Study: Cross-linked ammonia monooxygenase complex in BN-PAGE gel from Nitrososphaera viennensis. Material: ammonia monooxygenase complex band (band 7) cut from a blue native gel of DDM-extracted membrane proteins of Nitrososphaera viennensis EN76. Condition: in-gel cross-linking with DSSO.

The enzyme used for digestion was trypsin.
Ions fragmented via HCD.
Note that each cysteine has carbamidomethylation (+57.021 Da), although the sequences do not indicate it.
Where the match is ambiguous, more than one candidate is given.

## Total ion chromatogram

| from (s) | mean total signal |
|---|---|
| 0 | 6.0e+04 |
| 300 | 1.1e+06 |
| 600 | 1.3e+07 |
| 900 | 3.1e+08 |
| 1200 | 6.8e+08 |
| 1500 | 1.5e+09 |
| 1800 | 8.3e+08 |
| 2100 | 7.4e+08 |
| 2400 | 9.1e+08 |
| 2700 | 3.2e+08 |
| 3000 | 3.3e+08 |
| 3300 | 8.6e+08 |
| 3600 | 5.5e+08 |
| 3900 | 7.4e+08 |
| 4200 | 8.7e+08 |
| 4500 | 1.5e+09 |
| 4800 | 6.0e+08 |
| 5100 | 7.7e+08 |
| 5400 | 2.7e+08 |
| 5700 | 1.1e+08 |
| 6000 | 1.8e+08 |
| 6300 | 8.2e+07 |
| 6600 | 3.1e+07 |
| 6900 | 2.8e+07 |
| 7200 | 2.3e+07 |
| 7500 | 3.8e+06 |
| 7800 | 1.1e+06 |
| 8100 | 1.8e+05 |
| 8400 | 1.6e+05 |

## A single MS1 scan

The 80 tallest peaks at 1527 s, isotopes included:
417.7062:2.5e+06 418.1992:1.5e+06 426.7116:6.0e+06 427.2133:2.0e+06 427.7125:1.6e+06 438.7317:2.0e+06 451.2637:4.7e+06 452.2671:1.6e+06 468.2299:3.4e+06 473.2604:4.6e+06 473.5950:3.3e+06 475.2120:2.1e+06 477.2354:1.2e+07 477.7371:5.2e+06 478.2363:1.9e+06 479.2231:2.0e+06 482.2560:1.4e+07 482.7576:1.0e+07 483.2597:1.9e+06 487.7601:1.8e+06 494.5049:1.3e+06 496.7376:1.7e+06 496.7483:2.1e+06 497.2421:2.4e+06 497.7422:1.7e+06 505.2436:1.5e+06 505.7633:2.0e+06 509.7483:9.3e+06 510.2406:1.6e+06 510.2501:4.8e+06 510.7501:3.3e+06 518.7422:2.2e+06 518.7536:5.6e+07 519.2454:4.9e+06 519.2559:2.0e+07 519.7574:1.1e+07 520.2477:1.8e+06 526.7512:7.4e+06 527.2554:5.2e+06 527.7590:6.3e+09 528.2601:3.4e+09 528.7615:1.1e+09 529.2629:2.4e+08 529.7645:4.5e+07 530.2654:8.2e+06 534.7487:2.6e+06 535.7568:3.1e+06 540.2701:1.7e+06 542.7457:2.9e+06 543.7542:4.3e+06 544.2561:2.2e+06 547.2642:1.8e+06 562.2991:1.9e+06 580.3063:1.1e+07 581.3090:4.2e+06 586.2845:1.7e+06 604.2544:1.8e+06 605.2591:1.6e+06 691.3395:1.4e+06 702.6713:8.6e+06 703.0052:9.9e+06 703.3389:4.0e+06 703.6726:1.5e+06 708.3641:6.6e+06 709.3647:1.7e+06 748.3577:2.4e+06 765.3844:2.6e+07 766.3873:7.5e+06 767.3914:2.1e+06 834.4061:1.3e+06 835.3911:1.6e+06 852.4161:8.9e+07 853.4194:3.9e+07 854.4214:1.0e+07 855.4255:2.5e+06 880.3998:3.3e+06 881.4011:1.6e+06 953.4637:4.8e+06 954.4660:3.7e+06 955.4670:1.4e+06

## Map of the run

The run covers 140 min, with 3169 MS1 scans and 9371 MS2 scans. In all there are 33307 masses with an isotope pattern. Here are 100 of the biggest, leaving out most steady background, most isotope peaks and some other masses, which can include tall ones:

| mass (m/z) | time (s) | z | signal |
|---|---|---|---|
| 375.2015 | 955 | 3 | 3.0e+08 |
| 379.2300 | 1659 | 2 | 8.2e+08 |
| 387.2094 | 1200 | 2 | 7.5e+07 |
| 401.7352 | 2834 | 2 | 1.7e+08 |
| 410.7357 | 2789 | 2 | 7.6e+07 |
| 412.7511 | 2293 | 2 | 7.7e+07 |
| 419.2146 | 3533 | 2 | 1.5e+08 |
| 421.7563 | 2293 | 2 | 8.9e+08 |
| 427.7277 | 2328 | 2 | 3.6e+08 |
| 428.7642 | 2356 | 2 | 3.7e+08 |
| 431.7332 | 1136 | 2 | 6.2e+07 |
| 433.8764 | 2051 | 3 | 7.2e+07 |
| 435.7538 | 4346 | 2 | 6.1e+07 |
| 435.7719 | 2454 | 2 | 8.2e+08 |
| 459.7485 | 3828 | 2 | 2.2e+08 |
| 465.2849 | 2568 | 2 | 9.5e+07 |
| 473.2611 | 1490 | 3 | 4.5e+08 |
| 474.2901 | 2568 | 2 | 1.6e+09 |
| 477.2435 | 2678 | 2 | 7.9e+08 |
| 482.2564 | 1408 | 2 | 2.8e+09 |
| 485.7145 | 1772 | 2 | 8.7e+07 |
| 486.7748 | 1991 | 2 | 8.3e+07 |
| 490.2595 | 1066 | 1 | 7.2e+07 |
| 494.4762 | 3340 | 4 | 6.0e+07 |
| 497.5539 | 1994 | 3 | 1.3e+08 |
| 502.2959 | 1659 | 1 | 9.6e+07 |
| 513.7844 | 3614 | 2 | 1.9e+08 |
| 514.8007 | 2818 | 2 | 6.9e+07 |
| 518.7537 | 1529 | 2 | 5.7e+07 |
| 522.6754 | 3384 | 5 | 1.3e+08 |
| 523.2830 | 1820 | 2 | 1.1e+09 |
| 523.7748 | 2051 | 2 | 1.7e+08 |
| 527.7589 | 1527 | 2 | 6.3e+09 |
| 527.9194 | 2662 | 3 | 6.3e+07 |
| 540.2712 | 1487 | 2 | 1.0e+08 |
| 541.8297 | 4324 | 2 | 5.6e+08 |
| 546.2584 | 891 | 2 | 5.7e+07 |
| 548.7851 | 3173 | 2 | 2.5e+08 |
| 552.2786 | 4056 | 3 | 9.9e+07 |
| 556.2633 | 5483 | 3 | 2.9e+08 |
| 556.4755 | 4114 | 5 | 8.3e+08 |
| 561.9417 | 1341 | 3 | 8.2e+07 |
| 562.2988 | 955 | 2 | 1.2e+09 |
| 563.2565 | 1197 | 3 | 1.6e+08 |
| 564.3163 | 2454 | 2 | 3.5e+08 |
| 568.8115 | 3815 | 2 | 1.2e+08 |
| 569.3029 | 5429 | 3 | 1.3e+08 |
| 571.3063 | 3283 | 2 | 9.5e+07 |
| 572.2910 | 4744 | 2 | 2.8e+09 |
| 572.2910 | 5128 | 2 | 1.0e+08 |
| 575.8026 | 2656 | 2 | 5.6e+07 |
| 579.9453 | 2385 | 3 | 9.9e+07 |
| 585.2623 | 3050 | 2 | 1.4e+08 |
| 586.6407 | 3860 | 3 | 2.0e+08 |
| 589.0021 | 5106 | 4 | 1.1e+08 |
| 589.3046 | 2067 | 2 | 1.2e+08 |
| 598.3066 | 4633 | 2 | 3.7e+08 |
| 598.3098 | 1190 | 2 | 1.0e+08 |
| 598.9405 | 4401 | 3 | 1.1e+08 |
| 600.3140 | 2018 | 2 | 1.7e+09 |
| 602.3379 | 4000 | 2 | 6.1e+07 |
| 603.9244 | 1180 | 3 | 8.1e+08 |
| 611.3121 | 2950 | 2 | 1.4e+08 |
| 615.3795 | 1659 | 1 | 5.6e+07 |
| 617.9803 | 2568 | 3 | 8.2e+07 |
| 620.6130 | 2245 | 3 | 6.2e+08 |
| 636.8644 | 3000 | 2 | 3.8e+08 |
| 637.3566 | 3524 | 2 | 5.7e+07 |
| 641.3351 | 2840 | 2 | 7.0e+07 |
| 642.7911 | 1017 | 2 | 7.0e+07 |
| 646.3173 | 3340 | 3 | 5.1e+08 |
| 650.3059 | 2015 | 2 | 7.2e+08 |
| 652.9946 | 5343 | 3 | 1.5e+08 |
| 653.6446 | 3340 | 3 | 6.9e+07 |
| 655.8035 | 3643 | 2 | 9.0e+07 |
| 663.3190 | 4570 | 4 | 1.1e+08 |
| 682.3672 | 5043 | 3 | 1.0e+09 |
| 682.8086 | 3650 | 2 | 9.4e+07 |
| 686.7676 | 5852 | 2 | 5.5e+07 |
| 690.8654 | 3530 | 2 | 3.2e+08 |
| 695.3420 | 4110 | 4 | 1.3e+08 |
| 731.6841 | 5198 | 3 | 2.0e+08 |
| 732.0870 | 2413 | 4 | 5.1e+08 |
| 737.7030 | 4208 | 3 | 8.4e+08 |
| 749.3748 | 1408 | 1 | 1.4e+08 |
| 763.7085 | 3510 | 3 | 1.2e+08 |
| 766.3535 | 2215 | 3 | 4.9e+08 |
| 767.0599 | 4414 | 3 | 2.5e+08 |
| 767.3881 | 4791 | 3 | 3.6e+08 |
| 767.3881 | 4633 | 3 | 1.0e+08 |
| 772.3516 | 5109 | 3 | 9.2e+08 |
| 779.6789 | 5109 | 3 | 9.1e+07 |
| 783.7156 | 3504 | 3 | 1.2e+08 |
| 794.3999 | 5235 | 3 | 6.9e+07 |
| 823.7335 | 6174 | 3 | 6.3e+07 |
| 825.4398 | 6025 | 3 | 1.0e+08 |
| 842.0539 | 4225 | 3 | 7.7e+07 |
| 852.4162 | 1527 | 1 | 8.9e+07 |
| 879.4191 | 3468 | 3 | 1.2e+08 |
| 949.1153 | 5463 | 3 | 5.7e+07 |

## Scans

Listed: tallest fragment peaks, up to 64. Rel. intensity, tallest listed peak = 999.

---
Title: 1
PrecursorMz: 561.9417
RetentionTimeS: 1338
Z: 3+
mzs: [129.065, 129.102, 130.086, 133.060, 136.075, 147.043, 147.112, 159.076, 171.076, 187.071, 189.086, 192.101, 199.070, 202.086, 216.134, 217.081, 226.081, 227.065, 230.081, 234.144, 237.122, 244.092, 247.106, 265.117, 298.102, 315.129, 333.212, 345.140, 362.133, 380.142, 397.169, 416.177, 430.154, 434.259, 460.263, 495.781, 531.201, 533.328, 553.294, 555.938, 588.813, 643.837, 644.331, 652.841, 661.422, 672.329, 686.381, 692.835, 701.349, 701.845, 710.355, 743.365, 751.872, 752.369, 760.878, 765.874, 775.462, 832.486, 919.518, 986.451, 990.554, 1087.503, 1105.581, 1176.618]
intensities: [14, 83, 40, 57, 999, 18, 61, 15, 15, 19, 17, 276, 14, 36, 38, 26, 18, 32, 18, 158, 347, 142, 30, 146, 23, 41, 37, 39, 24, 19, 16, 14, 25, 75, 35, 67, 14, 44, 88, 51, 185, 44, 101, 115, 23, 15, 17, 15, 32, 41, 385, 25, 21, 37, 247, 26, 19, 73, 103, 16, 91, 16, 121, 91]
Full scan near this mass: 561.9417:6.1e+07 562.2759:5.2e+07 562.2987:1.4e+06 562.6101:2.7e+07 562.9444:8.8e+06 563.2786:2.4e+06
Candidates: {"YTDQADASGNKVTVSK": "firm"}
Peak labels: 129.10: y1-18, 130.09: y1-17, 136.08: imm Y, 147.11: y1, 159.08: AS internal, 187.07: AD internal, 189.09: TD-28 internal, 199.07: TD-18 internal, 216.13: y2-18, 217.08: TD internal, 234.14: y2, 237.12: a2, 244.09: DQ internal, 247.11: b2-18, 265.12: b2, 315.13: DQA internal, 333.21: y3, 345.14: TDQ internal, 362.13: b3-18, 380.14: b3, 416.18: TDQA internal, 430.15: DQAD internal, 434.26: y4, 460.26: y9^2+, 495.78: y10^2+, 533.33: y5, 553.29: y11^2+, 555.94: parent-18^3+, 588.81: y12^2+, 643.84: y13-18^2+, 644.33: y13-17^2+, 652.84: y13^2+, 661.42: y6, 701.35: y14-18^2+, 701.85: y14-17^2+, 710.36: y14^2+, 751.87: y15-18^2+, 752.37: y15-17^2+, 760.88: y15^2+, 775.46: y7, 832.49: y8, 919.52: y9, 990.55: y10, 1105.58: y11, 1176.62: y12

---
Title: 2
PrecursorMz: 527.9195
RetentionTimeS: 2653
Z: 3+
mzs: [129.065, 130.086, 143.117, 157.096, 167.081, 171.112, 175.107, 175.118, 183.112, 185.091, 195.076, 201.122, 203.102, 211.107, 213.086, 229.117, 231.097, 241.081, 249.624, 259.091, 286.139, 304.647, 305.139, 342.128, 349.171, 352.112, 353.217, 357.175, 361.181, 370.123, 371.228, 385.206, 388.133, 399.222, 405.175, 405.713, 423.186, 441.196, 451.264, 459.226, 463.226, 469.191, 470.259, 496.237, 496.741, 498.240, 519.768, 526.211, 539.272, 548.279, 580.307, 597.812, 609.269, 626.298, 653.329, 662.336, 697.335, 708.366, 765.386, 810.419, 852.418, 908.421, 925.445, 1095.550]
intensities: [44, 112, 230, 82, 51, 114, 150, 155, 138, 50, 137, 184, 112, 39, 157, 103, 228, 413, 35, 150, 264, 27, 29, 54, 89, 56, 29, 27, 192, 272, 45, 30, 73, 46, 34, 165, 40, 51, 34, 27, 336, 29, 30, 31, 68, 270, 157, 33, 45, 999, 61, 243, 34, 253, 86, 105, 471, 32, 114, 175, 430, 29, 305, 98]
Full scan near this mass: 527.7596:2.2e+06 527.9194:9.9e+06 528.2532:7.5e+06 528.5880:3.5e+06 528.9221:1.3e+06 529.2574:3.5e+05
Candidates: {"EEEVGLDLAQHGER": "firm"}
Peak labels: 143.12: GL-28 internal, 157.10: VG internal, 171.11: GL internal, 175.12: y1, 201.12: EV-28 internal, 211.11: EV-18 internal, 229.12: EV internal, 231.10: a2, 241.08: b2-18, 249.62: y4^2+, 259.09: b2, 286.14: EVG internal, 304.65: y5-18^2+, 305.14: y5-17^2+, 349.17: y6^2+, 361.18: y3, 370.12: b3-18, 385.21: VGLD internal, 388.13: b3, 399.22: EVGL internal, 405.71: y7^2+, 463.23: y8^2+, 469.19: b4-18, 498.24: y4, 519.77: y9^2+, 526.21: b5-18, 539.27: y10-18^2+, 548.28: y10^2+, 597.81: y11^2+, 609.27: y5-17, 626.30: y5, 653.33: y12-18^2+, 662.34: y12^2+, 697.34: y6, 810.42: y7, 908.42: y8-17, 925.45: y8, 1095.55: y10

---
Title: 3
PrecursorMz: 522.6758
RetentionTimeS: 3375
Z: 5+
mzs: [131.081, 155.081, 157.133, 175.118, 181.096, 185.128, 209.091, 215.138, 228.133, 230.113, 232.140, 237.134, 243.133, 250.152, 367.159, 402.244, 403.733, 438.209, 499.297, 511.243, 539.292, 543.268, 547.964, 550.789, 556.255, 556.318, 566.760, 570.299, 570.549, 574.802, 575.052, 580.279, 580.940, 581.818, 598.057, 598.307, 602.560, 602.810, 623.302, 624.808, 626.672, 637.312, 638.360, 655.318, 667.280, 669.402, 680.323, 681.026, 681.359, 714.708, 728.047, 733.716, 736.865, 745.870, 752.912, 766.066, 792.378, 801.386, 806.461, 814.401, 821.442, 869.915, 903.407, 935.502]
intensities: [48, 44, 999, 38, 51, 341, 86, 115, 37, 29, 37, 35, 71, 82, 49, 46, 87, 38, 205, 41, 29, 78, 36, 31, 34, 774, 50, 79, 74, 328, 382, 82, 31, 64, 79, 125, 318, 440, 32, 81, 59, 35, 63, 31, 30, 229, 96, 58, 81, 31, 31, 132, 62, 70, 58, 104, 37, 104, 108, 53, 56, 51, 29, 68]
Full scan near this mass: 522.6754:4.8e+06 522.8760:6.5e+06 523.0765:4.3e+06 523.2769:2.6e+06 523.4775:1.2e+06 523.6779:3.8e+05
Candidates: {"ALEPGTYHVHTQLNIEHIGPGLGR": "firm"}
Peak labels: 155.08: PG internal, 157.13: a2, 175.12: y1, 185.13: b2, 215.14: LE-28 internal, 228.13: LN internal, 230.11: TQ internal, 232.14: y2, 237.13: HV internal, 243.13: LE internal, 250.15: y5^2+, 402.24: y4, 403.73: y8^2+, 499.30: y5, 539.29: y6-17, 547.96: y15^3+, 556.32: y6, 581.82: y11^2+, 626.67: y17^3+, 638.36: y12^2+, 655.32: PGTYHV internal, 669.40: y7, 681.03: y18^3+, 681.36: y18^3+ isotope, 714.71: y19^3+, 733.72: y20^3+, 752.91: y14^2+, 766.07: y21^3+, 806.46: y8, 821.44: y15^2+, 935.50: y9

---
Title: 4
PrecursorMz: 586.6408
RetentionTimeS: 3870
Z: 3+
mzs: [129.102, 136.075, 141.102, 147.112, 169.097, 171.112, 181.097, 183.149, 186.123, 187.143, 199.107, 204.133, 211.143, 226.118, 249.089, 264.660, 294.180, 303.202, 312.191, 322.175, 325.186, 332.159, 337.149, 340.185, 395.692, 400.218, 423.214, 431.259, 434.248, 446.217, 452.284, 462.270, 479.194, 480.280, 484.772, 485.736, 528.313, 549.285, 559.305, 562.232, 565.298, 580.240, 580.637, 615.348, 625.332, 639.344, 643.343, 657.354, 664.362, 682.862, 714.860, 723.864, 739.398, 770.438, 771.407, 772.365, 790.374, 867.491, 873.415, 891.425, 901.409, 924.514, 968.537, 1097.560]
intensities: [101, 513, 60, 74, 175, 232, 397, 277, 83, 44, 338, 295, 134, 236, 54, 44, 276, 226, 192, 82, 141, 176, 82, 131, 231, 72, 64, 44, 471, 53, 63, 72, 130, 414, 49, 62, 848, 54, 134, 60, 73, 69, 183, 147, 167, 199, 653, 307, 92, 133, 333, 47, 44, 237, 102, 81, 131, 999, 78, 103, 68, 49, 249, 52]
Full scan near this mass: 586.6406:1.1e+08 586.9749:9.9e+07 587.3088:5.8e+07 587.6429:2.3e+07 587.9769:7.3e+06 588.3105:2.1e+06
Candidates: {"PTLPAYM[+15.9949]TPIEPQVGK": "firm"}
Peak labels: 129.10: y1-18, 136.08: imm Y, 141.10: PA-28 internal, 147.11: y1, 169.10: PA internal, 171.11: a2, 181.10: b2-18, 183.15: LP-28 internal, 186.12: y2-18, 199.11: b2, 204.13: y2, 211.14: LP internal, 226.12: PQ internal, 249.09: M[+15.9949]T internal, 264.66: y5^2+, 294.18: b3-18, 303.20: y3, 312.19: b3, 322.18: PIE-18 internal, 325.19: PQV internal, 332.16: PAY internal, 340.19: PIE internal, 431.26: y4, 434.25: y8^2+, 452.28: a5, 462.27: b5-18, 479.19: PAYM[+15.9949] internal, 480.28: b5, 484.77: y9^2+, 528.31: y5, 549.29: y10-18^2+, 565.30: PIEPQ internal, 580.24: PAYM[+15.9949]T internal, 580.64: parent-18^3+, 615.35: a6, 625.33: b6-18, 639.34: y6-18, 643.34: b6, 657.35: y6, 664.36: PIEPQV internal, 714.86: y13-18^2+, 723.86: y13^2+, 770.44: y7, 771.41: y14-18^2+, 772.37: b7-18, 790.37: b7, 867.49: y8, 873.42: b8-18, 891.43: b8, 968.54: y9, 1097.56: y10-18

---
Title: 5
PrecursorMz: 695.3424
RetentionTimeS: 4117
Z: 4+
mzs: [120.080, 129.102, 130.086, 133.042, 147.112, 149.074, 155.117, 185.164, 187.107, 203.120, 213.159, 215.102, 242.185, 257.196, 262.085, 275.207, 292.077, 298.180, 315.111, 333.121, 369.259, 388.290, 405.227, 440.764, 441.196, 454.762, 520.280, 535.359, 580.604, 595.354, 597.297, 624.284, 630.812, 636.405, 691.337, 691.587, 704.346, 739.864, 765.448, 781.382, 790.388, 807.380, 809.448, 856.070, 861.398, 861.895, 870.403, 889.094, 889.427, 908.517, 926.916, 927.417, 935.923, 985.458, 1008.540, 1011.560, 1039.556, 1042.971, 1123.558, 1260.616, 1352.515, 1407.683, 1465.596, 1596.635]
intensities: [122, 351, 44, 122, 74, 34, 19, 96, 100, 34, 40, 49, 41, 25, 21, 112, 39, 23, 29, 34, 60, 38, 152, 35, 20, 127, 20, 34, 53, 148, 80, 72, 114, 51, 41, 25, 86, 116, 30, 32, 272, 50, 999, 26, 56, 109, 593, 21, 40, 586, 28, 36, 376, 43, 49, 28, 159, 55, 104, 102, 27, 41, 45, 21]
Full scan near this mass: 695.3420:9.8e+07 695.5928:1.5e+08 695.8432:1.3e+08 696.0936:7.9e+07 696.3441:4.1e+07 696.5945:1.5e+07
Candidates: {"LVRPEVDVMCTAFHDNEETFLKK": "firm"}
Peak labels: 120.08: imm F, 129.10: y1-18, 130.09: y1-17, 133.04: imm C(cam), 147.11: y1, 185.16: a2, 187.11: VD-28 internal, 213.16: b2, 215.10: VD internal, 242.19: LK internal, 257.20: y2-18, 262.09: CT internal, 275.21: y2, 292.08: MC internal, 298.18: b5^2+, 315.11: CTA-18 internal, 333.12: CTA internal, 369.26: b3, 388.29: y3, 405.23: b7^2+, 441.20: PEVD internal, 454.76: b8^2+, 520.28: b9^2+, 535.36: y4, 580.60: y14^3+, 595.35: b5, 624.28: y15^3+, 630.81: y10^2+, 636.41: y5, 704.35: y11^2+, 739.86: y12^2+, 765.45: y6, 781.38: y13-18^2+, 790.39: y13^2+, 809.45: b7, 856.07: y21^3+, 861.40: y14-18^2+, 861.90: y14-17^2+, 870.40: y14^2+, 889.09: y22^3+, 889.43: y22^3+ isotope, 908.52: b8, 926.92: y15-18^2+, 927.42: y15-17^2+, 935.92: y15^2+, 985.46: y16^2+, 1008.54: y8, 1011.56: a9, 1039.56: b9, 1042.97: y17^2+, 1123.56: y9, 1260.62: y10, 1407.68: y11

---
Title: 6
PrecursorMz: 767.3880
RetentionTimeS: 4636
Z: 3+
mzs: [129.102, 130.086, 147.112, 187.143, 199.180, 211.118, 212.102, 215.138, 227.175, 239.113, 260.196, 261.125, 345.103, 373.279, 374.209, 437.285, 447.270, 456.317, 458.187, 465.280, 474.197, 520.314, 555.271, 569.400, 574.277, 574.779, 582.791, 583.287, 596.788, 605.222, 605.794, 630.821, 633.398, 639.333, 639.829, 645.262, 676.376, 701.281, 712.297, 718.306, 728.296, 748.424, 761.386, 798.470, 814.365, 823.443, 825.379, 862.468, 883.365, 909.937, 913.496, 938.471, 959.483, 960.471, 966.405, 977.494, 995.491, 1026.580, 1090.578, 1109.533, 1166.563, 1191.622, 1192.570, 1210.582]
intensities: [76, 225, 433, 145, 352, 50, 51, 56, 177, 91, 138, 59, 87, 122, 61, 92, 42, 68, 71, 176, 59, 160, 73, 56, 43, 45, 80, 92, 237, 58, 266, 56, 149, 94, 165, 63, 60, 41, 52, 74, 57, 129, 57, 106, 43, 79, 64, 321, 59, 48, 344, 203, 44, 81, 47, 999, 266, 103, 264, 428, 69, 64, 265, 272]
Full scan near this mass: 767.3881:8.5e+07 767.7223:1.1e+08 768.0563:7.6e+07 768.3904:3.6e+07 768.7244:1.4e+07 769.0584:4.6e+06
Candidates: {"IITHPNFN[+0.9840]GNTLDNDIM[+15.9949]LIK": "firm"}
Peak labels: 129.10: y1-18, 130.09: y1-17, 147.11: y1, 187.14: y3^2+, 199.18: a2, 211.12: TH-28 internal, 212.10: PN internal, 215.14: IT internal, 227.18: b2, 239.11: TH internal, 260.20: y2, 261.13: IM[+15.9949] internal, 345.10: DND internal, 373.28: y3, 374.21: IM[+15.9949]L internal, 437.29: a4, 447.27: b4-18, 456.32: y4-64, 458.19: LDND internal, 465.28: b4, 474.20: PNFN[+0.9840] internal, 520.31: y4, 555.27: b10^2+, 569.40: y5-64, 596.79: b11-18^2+, 605.79: b11^2+, 633.40: y5, 645.26: PNFN[+0.9840]GN internal, 676.38: b6, 748.42: y6, 761.39: parent-18^3+, 798.47: y7-64, 823.44: b7, 825.38: b15-18^2+, 862.47: y7, 909.94: y16-17^2+, 913.50: y8-64, 938.47: b8, 959.48: y8-18, 960.47: y8-17, 977.49: y8, 995.49: b9, 1026.58: y9-64, 1090.58: y9, 1109.53: b10, 1191.62: y10, 1192.57: b11-18, 1210.58: b11

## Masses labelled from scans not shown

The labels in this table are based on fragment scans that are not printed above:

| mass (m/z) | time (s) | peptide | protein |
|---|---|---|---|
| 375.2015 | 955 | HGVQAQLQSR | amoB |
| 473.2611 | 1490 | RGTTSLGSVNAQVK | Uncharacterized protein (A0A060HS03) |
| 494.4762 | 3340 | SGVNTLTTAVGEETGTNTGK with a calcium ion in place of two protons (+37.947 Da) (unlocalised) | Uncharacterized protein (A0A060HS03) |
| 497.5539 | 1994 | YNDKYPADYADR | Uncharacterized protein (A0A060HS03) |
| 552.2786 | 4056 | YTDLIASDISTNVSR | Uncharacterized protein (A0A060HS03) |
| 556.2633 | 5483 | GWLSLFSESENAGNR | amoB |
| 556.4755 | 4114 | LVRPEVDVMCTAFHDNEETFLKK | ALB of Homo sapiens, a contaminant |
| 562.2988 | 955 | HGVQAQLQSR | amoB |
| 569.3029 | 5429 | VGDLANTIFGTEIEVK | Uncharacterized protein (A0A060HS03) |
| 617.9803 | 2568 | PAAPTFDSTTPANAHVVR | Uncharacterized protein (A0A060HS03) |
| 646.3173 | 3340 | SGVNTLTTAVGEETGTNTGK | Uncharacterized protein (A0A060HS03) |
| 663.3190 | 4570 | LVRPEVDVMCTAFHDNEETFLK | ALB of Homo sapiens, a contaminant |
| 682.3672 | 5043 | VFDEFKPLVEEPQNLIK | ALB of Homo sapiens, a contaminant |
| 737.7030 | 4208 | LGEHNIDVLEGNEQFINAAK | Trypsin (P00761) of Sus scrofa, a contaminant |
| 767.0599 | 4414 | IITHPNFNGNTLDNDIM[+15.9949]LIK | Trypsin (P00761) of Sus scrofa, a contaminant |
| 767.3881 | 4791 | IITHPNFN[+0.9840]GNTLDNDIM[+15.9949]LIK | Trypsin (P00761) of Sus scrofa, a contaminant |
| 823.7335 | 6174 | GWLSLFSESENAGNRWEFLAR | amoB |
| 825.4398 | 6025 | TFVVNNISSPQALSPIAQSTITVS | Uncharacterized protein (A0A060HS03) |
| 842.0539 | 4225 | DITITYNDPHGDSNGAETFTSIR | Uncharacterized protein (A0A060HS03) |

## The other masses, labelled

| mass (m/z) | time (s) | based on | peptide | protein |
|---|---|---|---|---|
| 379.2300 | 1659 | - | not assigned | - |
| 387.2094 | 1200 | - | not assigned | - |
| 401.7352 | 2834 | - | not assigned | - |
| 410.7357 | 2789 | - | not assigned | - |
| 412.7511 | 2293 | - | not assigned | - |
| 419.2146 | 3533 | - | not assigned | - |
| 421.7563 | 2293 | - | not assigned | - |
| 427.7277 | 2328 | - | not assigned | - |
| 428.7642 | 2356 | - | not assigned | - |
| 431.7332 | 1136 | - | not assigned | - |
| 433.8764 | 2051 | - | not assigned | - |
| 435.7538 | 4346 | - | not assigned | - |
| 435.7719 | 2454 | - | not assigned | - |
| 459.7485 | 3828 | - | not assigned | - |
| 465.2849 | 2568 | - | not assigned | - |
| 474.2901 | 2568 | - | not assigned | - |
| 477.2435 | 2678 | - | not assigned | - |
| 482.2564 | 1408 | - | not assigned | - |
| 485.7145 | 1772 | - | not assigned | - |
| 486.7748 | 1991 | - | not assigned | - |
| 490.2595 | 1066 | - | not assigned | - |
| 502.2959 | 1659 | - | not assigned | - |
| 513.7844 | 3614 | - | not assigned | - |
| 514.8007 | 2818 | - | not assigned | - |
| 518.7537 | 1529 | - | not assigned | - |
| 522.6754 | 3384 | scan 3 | ALEPGTYHVHTQLNIEHIGPGLGR | amoB |
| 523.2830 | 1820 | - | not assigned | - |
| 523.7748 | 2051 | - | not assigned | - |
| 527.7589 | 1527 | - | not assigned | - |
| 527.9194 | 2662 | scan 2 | EEEVGLDLAQHGER | amt1 |
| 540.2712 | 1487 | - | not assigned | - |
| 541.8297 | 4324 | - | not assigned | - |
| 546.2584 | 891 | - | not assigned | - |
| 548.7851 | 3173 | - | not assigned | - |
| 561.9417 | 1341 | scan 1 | YTDQADASGNKVTVSK | Uncharacterized protein (A0A060HS03) |
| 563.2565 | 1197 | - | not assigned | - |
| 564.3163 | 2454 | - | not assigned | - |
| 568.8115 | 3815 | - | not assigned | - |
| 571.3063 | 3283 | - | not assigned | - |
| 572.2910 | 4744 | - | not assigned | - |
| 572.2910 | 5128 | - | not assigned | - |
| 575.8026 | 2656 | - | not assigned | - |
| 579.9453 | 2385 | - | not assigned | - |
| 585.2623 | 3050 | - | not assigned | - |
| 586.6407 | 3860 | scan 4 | PTLPAYM[+15.9949]TPIEPQVGK | amoA |
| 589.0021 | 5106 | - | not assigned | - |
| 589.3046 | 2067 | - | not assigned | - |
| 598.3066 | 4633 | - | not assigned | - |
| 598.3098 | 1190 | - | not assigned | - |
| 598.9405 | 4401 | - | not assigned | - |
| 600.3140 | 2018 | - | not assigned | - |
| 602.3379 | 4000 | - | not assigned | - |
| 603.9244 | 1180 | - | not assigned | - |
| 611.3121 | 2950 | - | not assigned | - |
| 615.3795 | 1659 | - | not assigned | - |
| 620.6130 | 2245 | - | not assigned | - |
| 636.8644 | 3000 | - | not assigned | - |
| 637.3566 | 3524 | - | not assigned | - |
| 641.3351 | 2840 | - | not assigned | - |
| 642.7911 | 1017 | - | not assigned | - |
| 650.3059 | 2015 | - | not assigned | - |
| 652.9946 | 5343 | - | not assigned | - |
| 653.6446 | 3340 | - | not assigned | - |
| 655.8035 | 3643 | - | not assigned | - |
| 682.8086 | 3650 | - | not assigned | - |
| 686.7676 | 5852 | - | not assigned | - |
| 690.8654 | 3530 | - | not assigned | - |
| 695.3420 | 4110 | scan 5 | LVRPEVDVMCTAFHDNEETFLKK | ALB of Homo sapiens, a contaminant |
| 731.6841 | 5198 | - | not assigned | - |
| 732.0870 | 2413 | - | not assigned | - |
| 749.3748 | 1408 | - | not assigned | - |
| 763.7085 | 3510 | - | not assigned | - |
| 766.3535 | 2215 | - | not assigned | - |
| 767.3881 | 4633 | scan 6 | IITHPNFN[+0.9840]GNTLDNDIM[+15.9949]LIK | Trypsin (P00761) of Sus scrofa, a contaminant |
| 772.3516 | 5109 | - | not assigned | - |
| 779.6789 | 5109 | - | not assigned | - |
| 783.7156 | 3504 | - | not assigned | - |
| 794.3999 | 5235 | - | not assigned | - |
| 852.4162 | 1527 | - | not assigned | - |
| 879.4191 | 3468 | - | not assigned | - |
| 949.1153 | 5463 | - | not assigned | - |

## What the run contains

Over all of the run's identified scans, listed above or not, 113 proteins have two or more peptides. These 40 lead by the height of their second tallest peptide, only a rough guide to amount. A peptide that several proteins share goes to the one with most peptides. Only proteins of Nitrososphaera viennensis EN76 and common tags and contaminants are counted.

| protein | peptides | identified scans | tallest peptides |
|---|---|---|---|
| Albumin (ALB, P02768, Homo sapiens), a common contaminant | 39 | 777 | 1.0e+09 8.3e+08 1.1e+08 |
| Uncharacterized protein (NVIE_016740, A0A060HS03) | 84 | 539 | 5.1e+08 4.5e+08 1.3e+08 |
| Trypsin (P00761, Sus scrofa), a common contaminant | 6 | 153 | 8.4e+08 3.6e+08 4.3e+06 |
| Ammonia monooxygenase subunit B (amoB, A0A060HVN7) | 22 | 272 | 3.0e+08 2.9e+08 1.3e+08 |
| Ammonia-monooxygenase subunit A (amoA, F4N9Y5) | 7 | 29 | 2.0e+08 4.5e+07 1.8e+06 |
| Ammonium transporter (amt1, A0A060HFT5) | 3 | 26 | 6.3e+07 4.0e+07 3.8e+06 |
| Putative heme-copper oxidase subunit II (coxB, A0A060HPG5) | 6 | 18 | 1.3e+07 9.3e+06 6.7e+06 |
| NADH-quinone oxidoreductase subunit D (nuoD, A0A060HPD0) | 10 | 25 | 2.2e+07 6.2e+06 6.1e+06 |
| Ammonia monooxygenase, subunit C (amoC6, A0A060HNS7) | 7 | 21 | 6.6e+06 5.6e+06 2.7e+06 |
| PEFG-CTERM sorting domain-containing protein (NVIE_013530, A0A060HPV9) | 11 | 32 | 1.1e+07 5.5e+06 5.4e+06 |
| Putative 2-alkenal reductase (NVIE_011300, A0A060HP70) | 10 | 22 | 4.5e+07 4.8e+06 3.9e+06 |
| Uncharacterized protein (NVIE_028080, A0A060HKP0) | 8 | 22 | 1.6e+07 4.7e+06 1.7e+06 |
| Chaperone protein DnaK (dnaK, A0A060HMF2) | 5 | 6 | 6.5e+06 4.3e+06 1.9e+06 |
| Keratin, type I cytoskeletal 10 (KRT10, P13645, Homo sapiens), a common contaminant | 7 | 12 | 8.4e+06 4.2e+06 2.5e+06 |
| Putative anaerobic ribonucleoside-triphosphate reductase (NVIE_020280, A0A060HM85) | 10 | 19 | 5.9e+06 4.1e+06 3.6e+06 |
| histidine kinase (NVIE_001040, A0A060HFY7) | 4 | 8 | 7.8e+06 4.0e+06 2.7e+06 |
| Uncharacterized protein (NVIE_004540, A0A060HGB8) | 3 | 12 | 5.0e+06 3.7e+06 2.4e+05 |
| AAA family ATPase, CDC48 subfamily protein (cdc48-6, A0A060HU21) | 8 | 11 | 5.6e+06 3.7e+06 3.3e+06 |
| Peptidase (NVIE_000010, A0A060HLW8) | 6 | 15 | 7.1e+06 3.6e+06 3.6e+06 |
| Uncharacterized protein (NVIE_000970, A0A060HF89) | 2 | 44 | 5.0e+06 3.1e+06 |
| A-type ATP synthase subunit I (atpI, A0A060HN12) | 10 | 13 | 4.9e+06 2.9e+06 2.9e+06 |
| Uncharacterized protein (NVIE_013950, A0A060HK17) | 4 | 9 | 2.7e+07 2.9e+06 1.2e+06 |
| 40-residue YVTN family beta-propeller repeat protein (NVIE_012200, A0A060HIV7) | 2 | 2 | 5.1e+06 2.9e+06 |
| DNA-directed RNA polymerase subunit beta (rpoB, A0A060HG39) | 4 | 7 | 9.0e+06 2.8e+06 7.1e+05 |
| A-type ATP synthase subunit A (atpA, A0A060HN08) | 8 | 11 | 4.1e+06 2.5e+06 1.7e+06 |
| DUF432 domain-containing protein (NVIE_000120, A0A060HBN5) | 5 | 8 | 4.5e+06 2.5e+06 1.4e+06 |
| Uncharacterized protein (NVIE_027290, A0A060HPE4) | 7 | 11 | 2.5e+06 2.3e+06 1.7e+06 |
| Peptide/opine/nickel ABC uptake transporter, substrate-binding protein (NVIE_016160, A0A060HK31) | 4 | 7 | 5.1e+06 2.3e+06 6.7e+05 |
| PEFG-CTERM sorting domain-containing protein (NVIE_022810, A0A060HTW6) | 2 | 11 | 1.6e+07 2.1e+06 |
| Large ribosomal subunit protein uL30 (rpl30p, A0A060HK13) | 3 | 4 | 1.2e+07 2.0e+06 4.6e+05 |
| Keratin, type II cytoskeletal 1 (KRT1, P04264, Homo sapiens), a common contaminant | 8 | 9 | 2.1e+06 1.9e+06 1.5e+06 |
| Uncharacterized protein (NVIE_1457, A0A060HQ44) | 3 | 8 | 2.0e+06 1.9e+06 1.4e+06 |
| NADH-quinone oxidoreductase subunit L (nuoL, A0A060HJE3) | 2 | 4 | 3.9e+06 1.9e+06 |
| dolichyl-phosphooligosaccharide-protein glycotransferase (NVIE_025270, A0A060HUN4) | 10 | 15 | 2.1e+06 1.8e+06 1.8e+06 |
| Uncharacterized protein (NVIE_027260, A0A060HVD8) | 3 | 5 | 3.1e+06 1.8e+06 3.3e+04 |
| Uncharacterized protein (NVIE_001500, A0A060HFG1) | 4 | 5 | 1.1e+07 1.7e+06 1.6e+06 |
| Putative mechanosensitive ion channel MscS (mscS, A0A060HKT3) | 5 | 13 | 5.3e+06 1.6e+06 1.5e+06 |
| Archaeal thermosome (ths5, A0A060HJE7) | 2 | 5 | 8.1e+06 1.6e+06 |
| Heme-copper oxidase subunit I (coxA1, A0A060HUC8) | 4 | 8 | 2.5e+07 1.5e+06 8.8e+05 |
| RDD family protein (NVIE_011420, A0A060HQC1) | 2 | 2 | 1.8e+06 1.5e+06 |